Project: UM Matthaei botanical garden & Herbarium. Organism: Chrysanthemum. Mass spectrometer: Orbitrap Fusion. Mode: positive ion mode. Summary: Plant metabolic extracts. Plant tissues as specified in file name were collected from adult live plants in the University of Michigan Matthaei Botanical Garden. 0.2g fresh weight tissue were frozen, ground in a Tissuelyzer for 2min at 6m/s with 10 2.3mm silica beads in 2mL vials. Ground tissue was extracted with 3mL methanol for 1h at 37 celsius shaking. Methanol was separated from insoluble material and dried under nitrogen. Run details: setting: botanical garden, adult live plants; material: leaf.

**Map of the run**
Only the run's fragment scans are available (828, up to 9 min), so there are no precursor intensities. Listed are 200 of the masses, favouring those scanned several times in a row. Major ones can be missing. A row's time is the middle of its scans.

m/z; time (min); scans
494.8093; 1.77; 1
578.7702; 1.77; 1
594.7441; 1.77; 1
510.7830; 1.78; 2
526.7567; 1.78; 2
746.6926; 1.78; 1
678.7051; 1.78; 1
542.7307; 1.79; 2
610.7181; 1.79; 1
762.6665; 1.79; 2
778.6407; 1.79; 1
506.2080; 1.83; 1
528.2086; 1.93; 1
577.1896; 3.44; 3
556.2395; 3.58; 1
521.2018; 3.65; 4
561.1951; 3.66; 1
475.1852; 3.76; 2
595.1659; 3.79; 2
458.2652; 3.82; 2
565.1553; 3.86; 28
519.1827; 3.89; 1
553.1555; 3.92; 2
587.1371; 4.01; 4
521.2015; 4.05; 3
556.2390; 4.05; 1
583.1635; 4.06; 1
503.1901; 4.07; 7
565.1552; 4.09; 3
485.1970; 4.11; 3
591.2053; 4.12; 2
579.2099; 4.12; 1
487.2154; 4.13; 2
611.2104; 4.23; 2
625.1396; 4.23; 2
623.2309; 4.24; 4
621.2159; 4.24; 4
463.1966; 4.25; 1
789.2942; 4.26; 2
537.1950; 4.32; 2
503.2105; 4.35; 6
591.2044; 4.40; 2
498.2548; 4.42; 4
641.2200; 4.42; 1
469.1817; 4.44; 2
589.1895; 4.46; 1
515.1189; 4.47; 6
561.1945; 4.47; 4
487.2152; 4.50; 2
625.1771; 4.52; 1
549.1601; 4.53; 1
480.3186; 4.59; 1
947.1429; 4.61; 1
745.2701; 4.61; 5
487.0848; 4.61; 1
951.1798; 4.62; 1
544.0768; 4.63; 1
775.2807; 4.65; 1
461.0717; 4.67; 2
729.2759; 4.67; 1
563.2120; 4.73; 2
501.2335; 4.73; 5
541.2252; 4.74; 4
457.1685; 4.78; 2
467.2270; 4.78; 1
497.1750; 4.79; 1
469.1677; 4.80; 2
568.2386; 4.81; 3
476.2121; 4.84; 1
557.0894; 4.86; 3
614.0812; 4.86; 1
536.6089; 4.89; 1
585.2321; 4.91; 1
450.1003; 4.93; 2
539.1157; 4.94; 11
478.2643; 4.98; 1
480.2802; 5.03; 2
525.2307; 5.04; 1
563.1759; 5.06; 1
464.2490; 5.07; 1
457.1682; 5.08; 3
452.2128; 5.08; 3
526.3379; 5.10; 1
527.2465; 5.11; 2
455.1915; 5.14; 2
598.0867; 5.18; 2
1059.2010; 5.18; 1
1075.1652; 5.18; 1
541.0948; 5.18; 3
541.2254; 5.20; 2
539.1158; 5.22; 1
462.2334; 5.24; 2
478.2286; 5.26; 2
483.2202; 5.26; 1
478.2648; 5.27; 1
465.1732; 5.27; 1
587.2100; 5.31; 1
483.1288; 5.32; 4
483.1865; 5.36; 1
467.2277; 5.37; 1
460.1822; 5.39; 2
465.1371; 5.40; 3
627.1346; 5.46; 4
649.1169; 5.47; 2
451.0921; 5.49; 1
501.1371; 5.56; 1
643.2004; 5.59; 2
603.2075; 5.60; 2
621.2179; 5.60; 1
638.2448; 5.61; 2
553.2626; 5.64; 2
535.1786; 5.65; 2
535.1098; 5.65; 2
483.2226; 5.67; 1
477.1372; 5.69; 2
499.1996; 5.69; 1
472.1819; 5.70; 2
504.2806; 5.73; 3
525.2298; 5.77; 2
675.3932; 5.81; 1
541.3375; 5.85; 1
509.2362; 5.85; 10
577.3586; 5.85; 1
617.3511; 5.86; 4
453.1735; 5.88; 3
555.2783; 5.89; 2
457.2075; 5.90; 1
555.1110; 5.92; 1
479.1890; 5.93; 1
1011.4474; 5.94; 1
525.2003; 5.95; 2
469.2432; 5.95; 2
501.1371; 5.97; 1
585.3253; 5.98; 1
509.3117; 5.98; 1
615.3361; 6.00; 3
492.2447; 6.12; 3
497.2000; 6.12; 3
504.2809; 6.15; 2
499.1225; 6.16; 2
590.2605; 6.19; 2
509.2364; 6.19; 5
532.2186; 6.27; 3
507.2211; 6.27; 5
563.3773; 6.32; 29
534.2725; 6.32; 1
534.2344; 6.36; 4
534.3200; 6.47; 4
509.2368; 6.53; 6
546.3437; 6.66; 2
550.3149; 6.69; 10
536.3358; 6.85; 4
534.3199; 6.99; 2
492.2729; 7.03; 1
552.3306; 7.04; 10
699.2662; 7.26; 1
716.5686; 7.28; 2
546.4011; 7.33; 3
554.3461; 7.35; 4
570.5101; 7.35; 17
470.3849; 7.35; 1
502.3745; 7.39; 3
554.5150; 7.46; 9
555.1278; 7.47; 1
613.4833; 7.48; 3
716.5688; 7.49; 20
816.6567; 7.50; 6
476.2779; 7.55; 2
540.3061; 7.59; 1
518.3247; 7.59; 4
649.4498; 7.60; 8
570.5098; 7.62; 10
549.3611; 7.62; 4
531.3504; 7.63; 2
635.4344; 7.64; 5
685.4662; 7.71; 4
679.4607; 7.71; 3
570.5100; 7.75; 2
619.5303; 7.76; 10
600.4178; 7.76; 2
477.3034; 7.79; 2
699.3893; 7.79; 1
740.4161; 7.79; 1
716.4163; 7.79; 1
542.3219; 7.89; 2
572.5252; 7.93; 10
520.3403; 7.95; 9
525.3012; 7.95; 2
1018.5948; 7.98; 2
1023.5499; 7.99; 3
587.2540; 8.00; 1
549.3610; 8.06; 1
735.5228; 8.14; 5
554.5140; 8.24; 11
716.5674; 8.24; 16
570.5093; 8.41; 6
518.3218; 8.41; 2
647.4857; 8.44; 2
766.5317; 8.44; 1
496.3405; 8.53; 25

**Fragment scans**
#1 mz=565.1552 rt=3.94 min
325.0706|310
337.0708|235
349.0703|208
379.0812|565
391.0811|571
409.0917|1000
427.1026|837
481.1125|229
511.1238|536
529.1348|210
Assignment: [M+H]+, C26H28O14, O=c1cc(-c2ccc(O)cc2)oc2c(C3OC(CO)C(O)C(O)C3O)c(O)c(C3OCC(O)C(O)C3O)c(O)c12, Isoschaftoside [level 2] Could also be Schaftoside (O=c1cc(-c2ccc(O)cc2)oc2c(C3OCC(O)C(O)C3O)c(O)c(C3OC(CO)C(O)C(O)C3O)c(O)c12). Belongs to Flavonoids.
Peak formulas, by exact mass: 325.0706 C18H13O6+; 337.0708 C19H13O6+; 427.1026 C22H19O9+; 481.1125 C25H21O10+; 511.1238 C26H23O11+ (loss of 3 H2O); 529.1348 C26H25O12+ (loss of 2 H2O)

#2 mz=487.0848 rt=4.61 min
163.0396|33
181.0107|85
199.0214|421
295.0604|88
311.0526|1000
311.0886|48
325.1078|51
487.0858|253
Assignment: Likely eriodictoyl-7-O-beta-D-glucopyranosiduronic acid, O=C1CC(c2ccc(O)c(O)c2)Oc2cc(OC3OC(C(=O)O)C(O)C(O)C3O)cc(O)c21 or a close isomer (C21H20O12, [M+Na]+). Confidence 0.86.
Peak formulas, by exact mass: 181.0107 C6H6NaO5+; 199.0214 C6H8NaO6+; 311.0526 C15H12NaO6+; 325.1078 C19H17O5+; 487.0858 precursor
Chance of each structure for C21H20O12 [M+Na]+: eriodictoyl-7-O-beta-D-glucopyranosiduronic acid, O=C1CC(c2ccc(O)c(O)c2)Oc2cc(OC3OC(C(=O)O)C(O)C(O)C3O)cc(O)c21 (0.37); O=C1c2c(O)cc(O)cc2OC(c2ccc(O)cc2)C1OC1OC(C(=O)O)C(O)C(O)C1O (0.14); other (0.49)

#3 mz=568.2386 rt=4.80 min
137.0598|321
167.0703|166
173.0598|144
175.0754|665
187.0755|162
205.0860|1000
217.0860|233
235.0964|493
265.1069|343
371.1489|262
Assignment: Tentatively Isoeucommin A, COc1cc(C2OCC3C(c4cc(OC)c(O)c(OC)c4)OCC23)ccc1OC1OC(CO)C(O)C(O)C1O or a related isomer (C27H34O12, [M+NH4]+). Confidence 0.52. Class: Lignan glycosides.
Peak formulas, by exact mass: 137.0598 C8H9O2+; 167.0703 C9H11O3+; 173.0598 C11H9O2+; 175.0754 C11H11O2+; 187.0755 C12H11O2+; 205.0860 C12H13O3+; 217.0860 C13H13O3+; 235.0964 C13H15O4+; 265.1069 C14H17O5+; 371.1489 C21H23O6+
Chance of each structure for C27H34O12 [M+NH4]+: Isoeucommin A, COc1cc(C2OCC3C(c4cc(OC)c(O)c(OC)c4)OCC23)ccc1OC1OC(CO)C(O)C(O)C1O (0.26); Eucommin A, COc1cc(C2OCC3C(c4cc(OC)c(OC5OC(CO)C(O)C(O)C5O)c(OC)c4)OCC23)ccc1O (0.11); other (0.63)

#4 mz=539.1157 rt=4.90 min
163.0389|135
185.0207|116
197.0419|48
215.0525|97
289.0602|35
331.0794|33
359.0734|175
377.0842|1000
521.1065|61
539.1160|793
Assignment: [M+Na]+, C25H24O12, O=C(C=Cc1ccc(O)c(O)c1)OC1CC(O)(C(=O)O)CC(OC(=O)C=Cc2ccc(O)c(O)c2)C1O, Isochlorogenic acid A [level 2]. Belongs to Organic oxygen compounds / Organooxygen compounds.
Peak formulas, by exact mass: 163.0389 C9H7O3+ caffeoyl acylium; 185.0207 C9H6NaO3+; 197.0419 C7H10NaO5+; 215.0525 C7H12NaO6+; 331.0794 C15H16NaO7+; 359.0734 C16H16NaO8+; 377.0842 C16H18NaO9+; 521.1065 C25H22NaO11+ (loss of H2O); 539.1160 precursor

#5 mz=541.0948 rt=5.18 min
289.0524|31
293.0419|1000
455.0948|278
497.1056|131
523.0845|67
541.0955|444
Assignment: Likely O=C(O)CC(=O)OCC1OC(Oc2cc(O)c3c(=O)cc(-c4ccc(O)cc4)oc3c2)C(O)C(O)C1O or a close isomer (C24H22O13, [M+Na]+). Confidence 0.83.
Peak formulas, by exact mass: 293.0419 C15H10NaO5+; 455.0948 C21H20NaO10+ (loss of C3H2O3); 497.1056 C23H22NaO11+ (loss of CO2); 523.0845 C24H20NaO12+ (loss of H2O); 541.0955 precursor
Chance of each structure for C24H22O13 [M+Na]+: O=C(O)CC(=O)OCC1OC(Oc2cc(O)c3c(=O)cc(-c4ccc(O)cc4)oc3c2)C(O)C(O)C1O (0.16); Malonylgenistin, O=C(O)CC(=O)OCC1OC(Oc2cc(O)c3c(=O)c(-c4ccc(O)cc4)coc3c2)C(O)C(O)C1O (0.06); other (0.78)

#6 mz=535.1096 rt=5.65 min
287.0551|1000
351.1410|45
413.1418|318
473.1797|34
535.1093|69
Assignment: Tentatively UNII-Y21Y84KXUM, O=C(O)CC(=O)OCC1OC(Oc2c(-c3ccc(O)cc3)oc3cc(O)cc(O)c3c2=O)C(O)C(O)C1O or a related isomer (C24H22O14, [M+H]+). Confidence 0.62. Class: Flavonoids. This scan alone may not settle the call.
Peak formulas, by exact mass: 287.0551 C15H11O6+; 535.1093 precursor

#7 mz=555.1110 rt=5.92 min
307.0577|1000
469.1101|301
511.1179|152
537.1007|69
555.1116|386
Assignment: Likely Biochanin A 7-(6-malonylglucoside), COc1ccc(-c2coc3cc(OC4OC(COC(=O)CC(=O)O)C(O)C(O)C4O)cc(O)c3c2=O)cc1 or a close isomer (C25H24O13, [M+Na]+). Confidence 0.71.
Peak formulas, by exact mass: 307.0577 C16H12NaO5+; 469.1101 C22H22NaO10+ (loss of C3H2O3); 537.1007 C25H22NaO12+ (loss of H2O); 555.1116 precursor
Chance of each structure for C25H24O13 [M+Na]+: Biochanin A 7-(6-malonylglucoside), COc1ccc(-c2coc3cc(OC4OC(COC(=O)CC(=O)O)C(O)C(O)C4O)cc(O)c3c2=O)cc1 (0.09); COc1ccc(-c2cc(=O)c3c(O)cc(OC4OC(COC(=O)CC(=O)O)C(O)C(O)C4O)cc3o2)cc1 (0.07); other (0.84)

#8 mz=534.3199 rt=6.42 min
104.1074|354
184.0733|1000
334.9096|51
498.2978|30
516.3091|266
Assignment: Lipid PC 18:2 (C26H48NO8P, [M+H]+); chains and positions are not fixed. Confidence 0.90.
Peak formulas, by exact mass: 104.1074 C5H14NO+; 184.0733 C5H15NO4P+; 516.3091 C26H47NO7P+ (loss of H2O)

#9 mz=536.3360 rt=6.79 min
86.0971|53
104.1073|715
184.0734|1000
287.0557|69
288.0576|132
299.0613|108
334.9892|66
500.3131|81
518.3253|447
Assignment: A weak lead: LPC 18:2;O, C26H50NO8P, [M+H]+. Confidence 0.92.
Peak formulas, by exact mass: 86.0971 C5H12N+; 104.1073 C5H14NO+; 184.0734 C5H15NO4P+; 500.3131 C26H47NO6P+ (loss of 2 H2O); 518.3253 C26H49NO7P+ (loss of H2O)

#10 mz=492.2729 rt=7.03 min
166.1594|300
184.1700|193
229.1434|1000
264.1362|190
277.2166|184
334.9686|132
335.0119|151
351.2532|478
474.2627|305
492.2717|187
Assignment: A weak lead: LPE 18:3;O, C23H42NO8P, [M+H]+. This scan alone may not settle the call. Confidence 0.65.
Peak formulas, by exact mass: 166.1594 C11H20N+; 184.1700 C11H22NO+; 229.1434 C12H21O4+; 264.1362 C11H23NO4P+; 277.2166 C18H29O2+; 351.2532 C21H35O4+; 474.2627 C23H41NO7P+ (loss of H2O); 492.2717 precursor

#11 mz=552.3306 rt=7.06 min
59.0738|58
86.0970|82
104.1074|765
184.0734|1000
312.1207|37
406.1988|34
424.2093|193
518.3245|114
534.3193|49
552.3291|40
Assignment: A weak lead: LPC 18:2;O2, C26H50NO9P, [M+H]+. Confidence 0.91.
Peak formulas, by exact mass: 86.0970 C5H12N+; 104.1074 C5H14NO+; 184.0734 C5H15NO4P+; 424.2093 C18H35NO8P+; 534.3193 C26H49NO8P+ (loss of H2O); 552.3291 precursor

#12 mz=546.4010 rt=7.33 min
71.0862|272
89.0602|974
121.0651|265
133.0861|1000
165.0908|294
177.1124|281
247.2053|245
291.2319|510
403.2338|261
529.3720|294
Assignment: Tentatively CCCCCCCCCc1ccc(OCCOCCOCCOCCOCCOCCOCCO)cc1 or a related isomer (C29H52O8, [M+NH4]+). Confidence 0.52. Class: Benzene and substituted derivatives.
Peak formulas, by exact mass: 71.0862 C5H11+; 121.0651 C8H9O+; 165.0908 C10H13O2+; 291.2319 C19H31O2+; 403.2338 C20H35O8+
Chance of each structure for C29H52O8 [M+NH4]+: CCCCCCCCCc1ccc(OCCOCCOCCOCCOCCOCCOCCO)cc1 (0.22); CCCCCCC(C)(C)c1ccc(OCCOCCOCCOCCOCCOCCOCCO)cc1 (0.18); other (0.60)

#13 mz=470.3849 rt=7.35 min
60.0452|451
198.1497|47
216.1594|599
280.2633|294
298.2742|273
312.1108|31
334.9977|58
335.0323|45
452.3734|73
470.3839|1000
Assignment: A weak lead: Cer 27:2;O4, C27H51NO5, [M+H]+. Confidence 0.56.
Peak formulas, by exact mass: 60.0452 C2H6NO+; 198.1497 C11H20NO2+; 216.1594 C11H22NO3+; 280.2633 C18H34NO+; 298.2742 C18H36NO2+; 452.3734 C27H50NO4+ (loss of H2O); 470.3839 precursor

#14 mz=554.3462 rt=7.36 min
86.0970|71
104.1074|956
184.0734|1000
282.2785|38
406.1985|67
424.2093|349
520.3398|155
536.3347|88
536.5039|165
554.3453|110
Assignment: A weak lead: PC 18:0;O, C26H52NO9P, [M+H]+. Confidence 0.89.
Peak formulas, by exact mass: 86.0970 C5H12N+; 104.1074 C5H14NO+; 184.0734 C5H15NO4P+; 424.2093 C18H35NO8P+; 536.3347 C26H51NO8P+ (loss of H2O); 554.3453 precursor

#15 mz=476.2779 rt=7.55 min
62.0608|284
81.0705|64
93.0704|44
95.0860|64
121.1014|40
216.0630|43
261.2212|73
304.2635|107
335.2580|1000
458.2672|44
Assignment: Level 3: LPE 18:3 | C23H42NO7P | [M+H]+.
Peak formulas, by exact mass: 62.0608 C2H8NO+; 81.0705 C6H9+; 93.0704 C7H9+; 95.0860 C7H11+; 121.1014 C9H13+; 216.0630 C5H15NO6P+; 261.2212 C18H29O+; 304.2635 C20H34NO+; 335.2580 C21H35O3+; 458.2672 C23H41NO6P+ (loss of H2O)

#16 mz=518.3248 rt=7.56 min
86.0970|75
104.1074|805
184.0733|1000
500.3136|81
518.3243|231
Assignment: lysophosphatidylcholine; LPC 18:3; C26H48NO7P; [M+H]+.
Peak formulas, by exact mass: 86.0970 C5H12N+; 104.1074 C5H14NO+; 184.0733 C5H15NO4P+; 500.3136 C26H47NO6P+ (loss of H2O); 518.3243 precursor

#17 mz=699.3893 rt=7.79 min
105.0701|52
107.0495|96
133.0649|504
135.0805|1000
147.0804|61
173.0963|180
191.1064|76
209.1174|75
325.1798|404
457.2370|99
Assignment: Tentatively CCCCOCC(O)COc1ccc(C(C)(C)c2ccc(OCC(O)COc3ccc(C(C)(C)c4ccc(OCC5CO5)cc4)cc3)cc2)cc1 or a related isomer (C43H54O8, [M+H]+). Confidence 0.52. Class: Benzene and substituted derivatives.
Peak formulas, by exact mass: 105.0701 C8H9+; 107.0495 C7H7O+; 133.0649 C9H9O+; 135.0805 C9H11O+; 147.0804 C10H11O+; 173.0963 C12H13O+; 209.1174 C12H17O3+; 325.1798 C21H25O3+; 457.2370 C30H33O4+
Chance of each structure for C43H54O8 [M+H]+: CCCCOCC(O)COc1ccc(C(C)(C)c2ccc(OCC(O)COc3ccc(C(C)(C)c4ccc(OCC5CO5)cc4)cc3)cc2)cc1 (0.40); CC(C)COCC(O)COc1ccc(C(C)(C)c2ccc(OCC(O)COc3ccc(C(C)(C)c4ccc(OCC5CO5)cc4)cc3)cc2)cc1 (0.12); other (0.48)

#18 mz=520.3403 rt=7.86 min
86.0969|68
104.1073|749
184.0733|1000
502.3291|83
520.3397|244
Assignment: lysophosphatidylcholine; LPC 18:2; C26H50NO7P; [M+H]+.
Peak formulas, by exact mass: 86.0969 C5H12N+; 104.1073 C5H14NO+; 184.0733 C5H15NO4P+; 502.3291 C26H49NO6P+ (loss of H2O); 520.3397 precursor

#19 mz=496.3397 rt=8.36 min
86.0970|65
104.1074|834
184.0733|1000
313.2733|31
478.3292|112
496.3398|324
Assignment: Lipid: LPC 16:0 (C24H50NO7P, [M+H]+).
Peak formulas, by exact mass: 86.0970 C5H12N+; 104.1074 C5H14NO+; 184.0733 C5H15NO4P+; 478.3292 C24H49NO6P+ (loss of H2O); 496.3398 precursor

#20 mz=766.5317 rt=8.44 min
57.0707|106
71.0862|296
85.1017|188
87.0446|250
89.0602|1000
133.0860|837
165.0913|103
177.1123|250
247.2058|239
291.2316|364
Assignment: Tentatively CCCCCCCCCc1ccc(OCCOCCOCCOCCOCCOCCOCCOCCOCCOCCOCCOCCO)cc1 or a related isomer (C39H72O13, [M+NH4]+). Confidence 0.52.
Peak formulas, by exact mass: 57.0707 C4H9+; 71.0862 C5H11+; 85.1017 C6H13+; 87.0446 C4H7O2+; 89.0602 C4H9O2+; 133.0860 C6H13O3+; 165.0913 C10H13O2+; 177.1123 C8H17O4+; 247.2058 C17H27O+; 291.2316 C19H31O2+
Chance of each structure for C39H72O13 [M+NH4]+: CCCCCCCCCc1ccc(OCCOCCOCCOCCOCCOCCOCCOCCOCCOCCOCCOCCO)cc1 (0.33); CCCCCCC(C)(C)c1ccc(OCCOCCOCCOCCOCCOCCOCCOCCOCCOCCOCCOCCO)cc1 (0.04); other (0.63)

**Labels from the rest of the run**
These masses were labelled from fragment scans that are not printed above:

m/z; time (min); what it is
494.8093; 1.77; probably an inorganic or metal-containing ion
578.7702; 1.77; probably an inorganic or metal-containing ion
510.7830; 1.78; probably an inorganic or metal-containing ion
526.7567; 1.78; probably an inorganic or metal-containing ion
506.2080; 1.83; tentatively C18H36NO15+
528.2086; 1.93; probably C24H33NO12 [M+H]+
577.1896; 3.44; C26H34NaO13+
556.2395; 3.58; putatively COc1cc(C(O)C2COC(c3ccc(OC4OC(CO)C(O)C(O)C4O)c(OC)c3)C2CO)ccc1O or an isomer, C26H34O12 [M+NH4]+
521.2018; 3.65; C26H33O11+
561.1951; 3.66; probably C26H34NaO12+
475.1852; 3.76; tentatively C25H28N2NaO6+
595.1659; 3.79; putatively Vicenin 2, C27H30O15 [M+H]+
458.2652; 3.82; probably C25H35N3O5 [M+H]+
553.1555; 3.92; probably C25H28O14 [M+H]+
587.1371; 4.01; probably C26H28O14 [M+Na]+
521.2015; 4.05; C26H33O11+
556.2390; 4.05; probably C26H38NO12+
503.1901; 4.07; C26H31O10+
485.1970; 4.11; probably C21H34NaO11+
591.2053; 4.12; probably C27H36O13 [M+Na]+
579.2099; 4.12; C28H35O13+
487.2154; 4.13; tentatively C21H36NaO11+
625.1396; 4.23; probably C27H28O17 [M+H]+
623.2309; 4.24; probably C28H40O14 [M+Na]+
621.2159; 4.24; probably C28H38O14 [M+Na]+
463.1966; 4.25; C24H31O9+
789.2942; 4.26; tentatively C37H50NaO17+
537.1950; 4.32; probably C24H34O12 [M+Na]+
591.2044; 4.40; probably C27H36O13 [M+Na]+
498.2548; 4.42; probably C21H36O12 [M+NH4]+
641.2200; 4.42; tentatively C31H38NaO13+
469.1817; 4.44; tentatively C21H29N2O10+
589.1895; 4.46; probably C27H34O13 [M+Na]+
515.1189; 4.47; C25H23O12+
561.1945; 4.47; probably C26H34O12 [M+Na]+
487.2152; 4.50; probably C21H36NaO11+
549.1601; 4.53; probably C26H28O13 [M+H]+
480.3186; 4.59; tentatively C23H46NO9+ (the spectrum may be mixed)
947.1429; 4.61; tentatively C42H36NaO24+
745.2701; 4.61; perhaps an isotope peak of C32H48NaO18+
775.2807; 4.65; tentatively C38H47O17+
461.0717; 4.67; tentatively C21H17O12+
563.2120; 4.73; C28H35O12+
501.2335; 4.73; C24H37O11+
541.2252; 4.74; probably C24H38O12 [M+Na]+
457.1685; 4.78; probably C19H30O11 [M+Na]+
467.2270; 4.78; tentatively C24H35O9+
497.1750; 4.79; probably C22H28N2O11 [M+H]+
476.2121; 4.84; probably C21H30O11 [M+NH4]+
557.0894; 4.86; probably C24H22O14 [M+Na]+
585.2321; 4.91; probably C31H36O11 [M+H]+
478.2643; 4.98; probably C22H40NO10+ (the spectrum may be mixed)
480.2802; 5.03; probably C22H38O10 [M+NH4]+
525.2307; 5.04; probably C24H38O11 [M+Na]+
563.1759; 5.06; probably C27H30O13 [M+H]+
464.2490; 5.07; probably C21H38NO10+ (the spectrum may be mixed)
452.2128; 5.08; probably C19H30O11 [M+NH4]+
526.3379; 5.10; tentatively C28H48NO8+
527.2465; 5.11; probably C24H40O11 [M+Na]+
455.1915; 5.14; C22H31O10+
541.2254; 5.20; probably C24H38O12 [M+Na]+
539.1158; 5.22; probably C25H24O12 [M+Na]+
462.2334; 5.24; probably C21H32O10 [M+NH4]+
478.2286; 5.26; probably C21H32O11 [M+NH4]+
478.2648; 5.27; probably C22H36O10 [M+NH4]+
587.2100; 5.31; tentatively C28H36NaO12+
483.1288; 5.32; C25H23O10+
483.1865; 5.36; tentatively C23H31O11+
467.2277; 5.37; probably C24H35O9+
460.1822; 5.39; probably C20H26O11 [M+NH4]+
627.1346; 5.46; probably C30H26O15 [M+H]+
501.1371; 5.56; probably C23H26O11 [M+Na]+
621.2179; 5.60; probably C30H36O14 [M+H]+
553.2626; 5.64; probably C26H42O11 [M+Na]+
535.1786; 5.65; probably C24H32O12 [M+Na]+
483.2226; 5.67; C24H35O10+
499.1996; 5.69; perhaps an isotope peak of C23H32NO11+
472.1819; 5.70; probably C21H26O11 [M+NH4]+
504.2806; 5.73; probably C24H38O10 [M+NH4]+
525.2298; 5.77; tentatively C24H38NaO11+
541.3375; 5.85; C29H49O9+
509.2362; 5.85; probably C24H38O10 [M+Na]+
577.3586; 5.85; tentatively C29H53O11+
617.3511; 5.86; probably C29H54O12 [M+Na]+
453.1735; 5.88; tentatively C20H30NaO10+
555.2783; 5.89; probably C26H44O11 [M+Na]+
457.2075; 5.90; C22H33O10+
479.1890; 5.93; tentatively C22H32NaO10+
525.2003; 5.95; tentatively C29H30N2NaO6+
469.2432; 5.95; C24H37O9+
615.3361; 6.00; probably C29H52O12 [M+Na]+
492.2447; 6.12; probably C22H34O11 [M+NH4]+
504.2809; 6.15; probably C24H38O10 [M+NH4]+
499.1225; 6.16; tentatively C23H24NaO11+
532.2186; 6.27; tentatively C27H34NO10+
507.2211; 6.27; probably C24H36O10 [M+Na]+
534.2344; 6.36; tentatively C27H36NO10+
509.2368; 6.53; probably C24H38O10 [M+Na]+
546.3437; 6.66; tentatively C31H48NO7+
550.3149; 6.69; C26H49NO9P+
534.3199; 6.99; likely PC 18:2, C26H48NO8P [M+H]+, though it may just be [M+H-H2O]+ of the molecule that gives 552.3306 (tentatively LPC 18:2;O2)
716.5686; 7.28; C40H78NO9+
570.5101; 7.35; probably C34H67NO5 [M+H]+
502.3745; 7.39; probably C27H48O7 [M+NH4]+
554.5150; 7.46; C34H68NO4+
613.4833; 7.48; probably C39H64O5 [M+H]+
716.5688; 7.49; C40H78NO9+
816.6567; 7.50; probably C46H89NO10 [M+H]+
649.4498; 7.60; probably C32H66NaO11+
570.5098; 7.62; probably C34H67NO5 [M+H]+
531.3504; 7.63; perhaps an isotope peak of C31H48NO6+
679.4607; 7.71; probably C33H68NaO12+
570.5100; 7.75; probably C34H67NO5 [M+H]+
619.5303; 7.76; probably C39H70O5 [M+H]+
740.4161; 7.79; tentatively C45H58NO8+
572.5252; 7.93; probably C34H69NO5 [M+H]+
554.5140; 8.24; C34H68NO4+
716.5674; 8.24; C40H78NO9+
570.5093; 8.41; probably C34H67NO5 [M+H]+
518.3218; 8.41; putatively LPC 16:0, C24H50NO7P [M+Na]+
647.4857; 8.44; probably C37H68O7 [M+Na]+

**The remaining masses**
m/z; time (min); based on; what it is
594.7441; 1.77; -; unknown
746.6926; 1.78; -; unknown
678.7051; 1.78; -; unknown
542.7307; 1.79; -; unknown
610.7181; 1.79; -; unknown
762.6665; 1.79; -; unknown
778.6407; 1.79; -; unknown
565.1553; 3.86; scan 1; putatively Isoschaftoside or an isomer, C26H28O14 [M+H]+
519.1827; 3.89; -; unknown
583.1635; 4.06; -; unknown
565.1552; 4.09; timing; probably [M+H]+ of the molecule that gives 587.1371 (C26H28O14)
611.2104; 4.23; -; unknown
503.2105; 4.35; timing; probably [M+Na]+ of the molecule that gives 498.2548 (C21H36O12)
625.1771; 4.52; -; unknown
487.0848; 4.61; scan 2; likely eriodictoyl-7-O-beta-D-glucopyranosiduronic acid or an isomer, C21H20O12 [M+Na]+
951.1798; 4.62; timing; probably [2M+Na]+ of the molecule that gives 487.0848 (C21H20O12)
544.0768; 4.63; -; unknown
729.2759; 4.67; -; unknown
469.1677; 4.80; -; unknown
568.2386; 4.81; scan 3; tentatively Isoeucommin A or an isomer, C27H34O12 [M+NH4]+
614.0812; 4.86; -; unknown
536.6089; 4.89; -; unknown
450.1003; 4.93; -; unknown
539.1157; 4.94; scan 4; putatively Isochlorogenic acid A, C25H24O12 [M+Na]+
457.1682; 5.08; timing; probably [M+Na]+ of the molecule that gives 452.2128 (C19H30O11)
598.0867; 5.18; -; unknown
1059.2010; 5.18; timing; probably [2M+Na]+ of the molecule that gives 541.0948 (C24H22O13)
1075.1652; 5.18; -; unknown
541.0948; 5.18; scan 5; likely O=C(O)CC(=O)OCC1OC(Oc2cc(O)c3c(=O)cc(-c4ccc(O)cc4)oc3c2)C(O)C(O)C1O or an isomer, C24H22O13 [M+Na]+
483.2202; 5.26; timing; probably [M+Na]+ of the molecule that gives 478.2648 (C22H36O10)
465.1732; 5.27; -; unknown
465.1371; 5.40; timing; probably [M+Na]+ of the molecule that gives 460.1822 (C20H26O11)
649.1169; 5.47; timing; probably [M+Na]+ of the molecule that gives 627.1346 (C30H26O15)
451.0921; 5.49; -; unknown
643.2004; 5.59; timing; probably [M+Na]+ of the molecule that gives 621.2179 (C30H36O14)
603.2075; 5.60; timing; probably [M+H-H2O]+ of the molecule that gives 621.2179 (C30H36O14)
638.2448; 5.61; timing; probably [M+NH4]+ of the molecule that gives 621.2179 (C30H36O14)
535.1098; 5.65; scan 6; tentatively UNII-Y21Y84KXUM or an isomer, C24H22O14 [M+H]+
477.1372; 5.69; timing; probably [M+Na]+ of the molecule that gives 472.1819 (C21H26O11)
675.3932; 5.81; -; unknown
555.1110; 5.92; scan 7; likely Biochanin A 7-(6-malonylglucoside) or an isomer, C25H24O13 [M+Na]+
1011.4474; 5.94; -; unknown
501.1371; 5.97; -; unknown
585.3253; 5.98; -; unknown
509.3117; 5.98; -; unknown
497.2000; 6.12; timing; probably [M+Na]+ of the molecule that gives 492.2447 (C22H34O11)
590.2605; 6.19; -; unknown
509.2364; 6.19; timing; probably [M+Na]+ of the molecule that gives 504.2809 (C24H38O10)
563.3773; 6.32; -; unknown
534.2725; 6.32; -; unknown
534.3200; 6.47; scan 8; PC 18:2, C26H48NO8P [M+H]+
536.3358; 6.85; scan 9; tentatively LPC 18:2;O, C26H50NO8P [M+H]+
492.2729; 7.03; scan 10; tentatively LPE 18:3;O, C23H42NO8P [M+H]+
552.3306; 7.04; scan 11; tentatively LPC 18:2;O2, C26H50NO9P [M+H]+
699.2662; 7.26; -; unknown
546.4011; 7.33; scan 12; tentatively CCCCCCCCCc1ccc(OCCOCCOCCOCCOCCOCCOCCO)cc1 or an isomer, C29H52O8 [M+NH4]+, usually a lab contaminant
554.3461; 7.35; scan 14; tentatively PC 18:0;O, C26H52NO9P [M+H]+
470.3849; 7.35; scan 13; tentatively Cer 27:2;O4, C27H51NO5 [M+H]+
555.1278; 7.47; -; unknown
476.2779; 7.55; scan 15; LPE 18:3, C23H42NO7P [M+H]+
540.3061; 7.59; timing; probably [M+Na]+ of the molecule that gives 518.3247 (LPC 18:3)
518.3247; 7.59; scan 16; LPC 18:3, C26H48NO7P [M+H]+
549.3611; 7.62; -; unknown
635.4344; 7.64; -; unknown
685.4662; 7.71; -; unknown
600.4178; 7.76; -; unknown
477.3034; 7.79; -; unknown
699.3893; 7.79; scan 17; tentatively CCCCOCC(O)COc1ccc(C(C)(C)c2ccc(OCC(O)COc3ccc(C(C)(C)c4ccc(OCC5CO5)cc4)cc3)cc2)cc1 or an isomer, C43H54O8 [M+H]+
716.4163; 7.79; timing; probably [M+NH4]+ of the molecule that gives 699.3893 (C43H54O8)
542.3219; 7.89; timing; probably [M+Na]+ of the molecule that gives 520.3403 (LPC 18:2)
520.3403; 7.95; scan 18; LPC 18:2, C26H50NO7P [M+H]+
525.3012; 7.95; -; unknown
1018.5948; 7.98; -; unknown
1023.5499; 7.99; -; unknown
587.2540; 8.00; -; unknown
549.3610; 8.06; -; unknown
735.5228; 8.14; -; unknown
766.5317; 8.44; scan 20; tentatively CCCCCCCCCc1ccc(OCCOCCOCCOCCOCCOCCOCCOCCOCCOCCOCCOCCO)cc1 or an isomer, C39H72O13 [M+NH4]+, usually a lab contaminant
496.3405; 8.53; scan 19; LPC 16:0, C24H50NO7P [M+H]+

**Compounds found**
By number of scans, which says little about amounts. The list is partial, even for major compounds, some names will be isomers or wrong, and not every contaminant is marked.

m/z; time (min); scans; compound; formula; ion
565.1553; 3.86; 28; putatively Isoschaftoside or an isomer; C26H28O14; [M+H]+
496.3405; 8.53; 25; LPC 16:0; C24H50NO7P; [M+H]+
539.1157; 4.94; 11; putatively Isochlorogenic acid A; C25H24O12; [M+Na]+
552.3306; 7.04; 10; tentatively LPC 18:2;O2; C26H50NO9P; [M+H]+
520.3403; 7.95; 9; LPC 18:2; C26H50NO7P; [M+H]+
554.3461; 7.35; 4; tentatively PC 18:0;O; C26H52NO9P; [M+H]+
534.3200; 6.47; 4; PC 18:2; C26H48NO8P; [M+H]+
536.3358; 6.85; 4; tentatively LPC 18:2;O; C26H50NO8P; [M+H]+
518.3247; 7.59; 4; LPC 18:3; C26H48NO7P; [M+H]+
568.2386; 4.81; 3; tentatively Isoeucommin A or an isomer; C27H34O12; [M+NH4]+
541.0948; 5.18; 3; likely O=C(O)CC(=O)OCC1OC(Oc2cc(O)c3c(=O)cc(-c4ccc(O)cc4)oc3c2)C(O)C(O)C1O or an isomer; C24H22O13; [M+Na]+
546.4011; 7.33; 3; tentatively CCCCCCCCCc1ccc(OCCOCCOCCOCCOCCOCCOCCO)cc1 or an isomer, usually a lab contaminant; C29H52O8; [M+NH4]+
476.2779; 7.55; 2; LPE 18:3; C23H42NO7P; [M+H]+
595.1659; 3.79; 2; putatively Vicenin 2; C27H30O15; [M+H]+
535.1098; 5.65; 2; tentatively UNII-Y21Y84KXUM or an isomer; C24H22O14; [M+H]+
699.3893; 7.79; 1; tentatively CCCCOCC(O)COc1ccc(C(C)(C)c2ccc(OCC(O)COc3ccc(C(C)(C)c4ccc(OCC5CO5)cc4)cc3)cc2)cc1 or an isomer; C43H54O8; [M+H]+
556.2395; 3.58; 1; putatively COc1cc(C(O)C2COC(c3ccc(OC4OC(CO)C(O)C(O)C4O)c(OC)c3)C2CO)ccc1O or an isomer; C26H34O12; [M+NH4]+
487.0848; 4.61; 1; likely eriodictoyl-7-O-beta-D-glucopyranosiduronic acid or an isomer; C21H20O12; [M+Na]+
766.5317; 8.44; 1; tentatively CCCCCCCCCc1ccc(OCCOCCOCCOCCOCCOCCOCCOCCOCCOCCOCCOCCO)cc1 or an isomer, usually a lab contaminant; C39H72O13; [M+NH4]+
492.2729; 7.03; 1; tentatively LPE 18:3;O; C23H42NO8P; [M+H]+
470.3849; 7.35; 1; tentatively Cer 27:2;O4; C27H51NO5; [M+H]+
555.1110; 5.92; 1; likely Biochanin A 7-(6-malonylglucoside) or an isomer; C25H24O13; [M+Na]+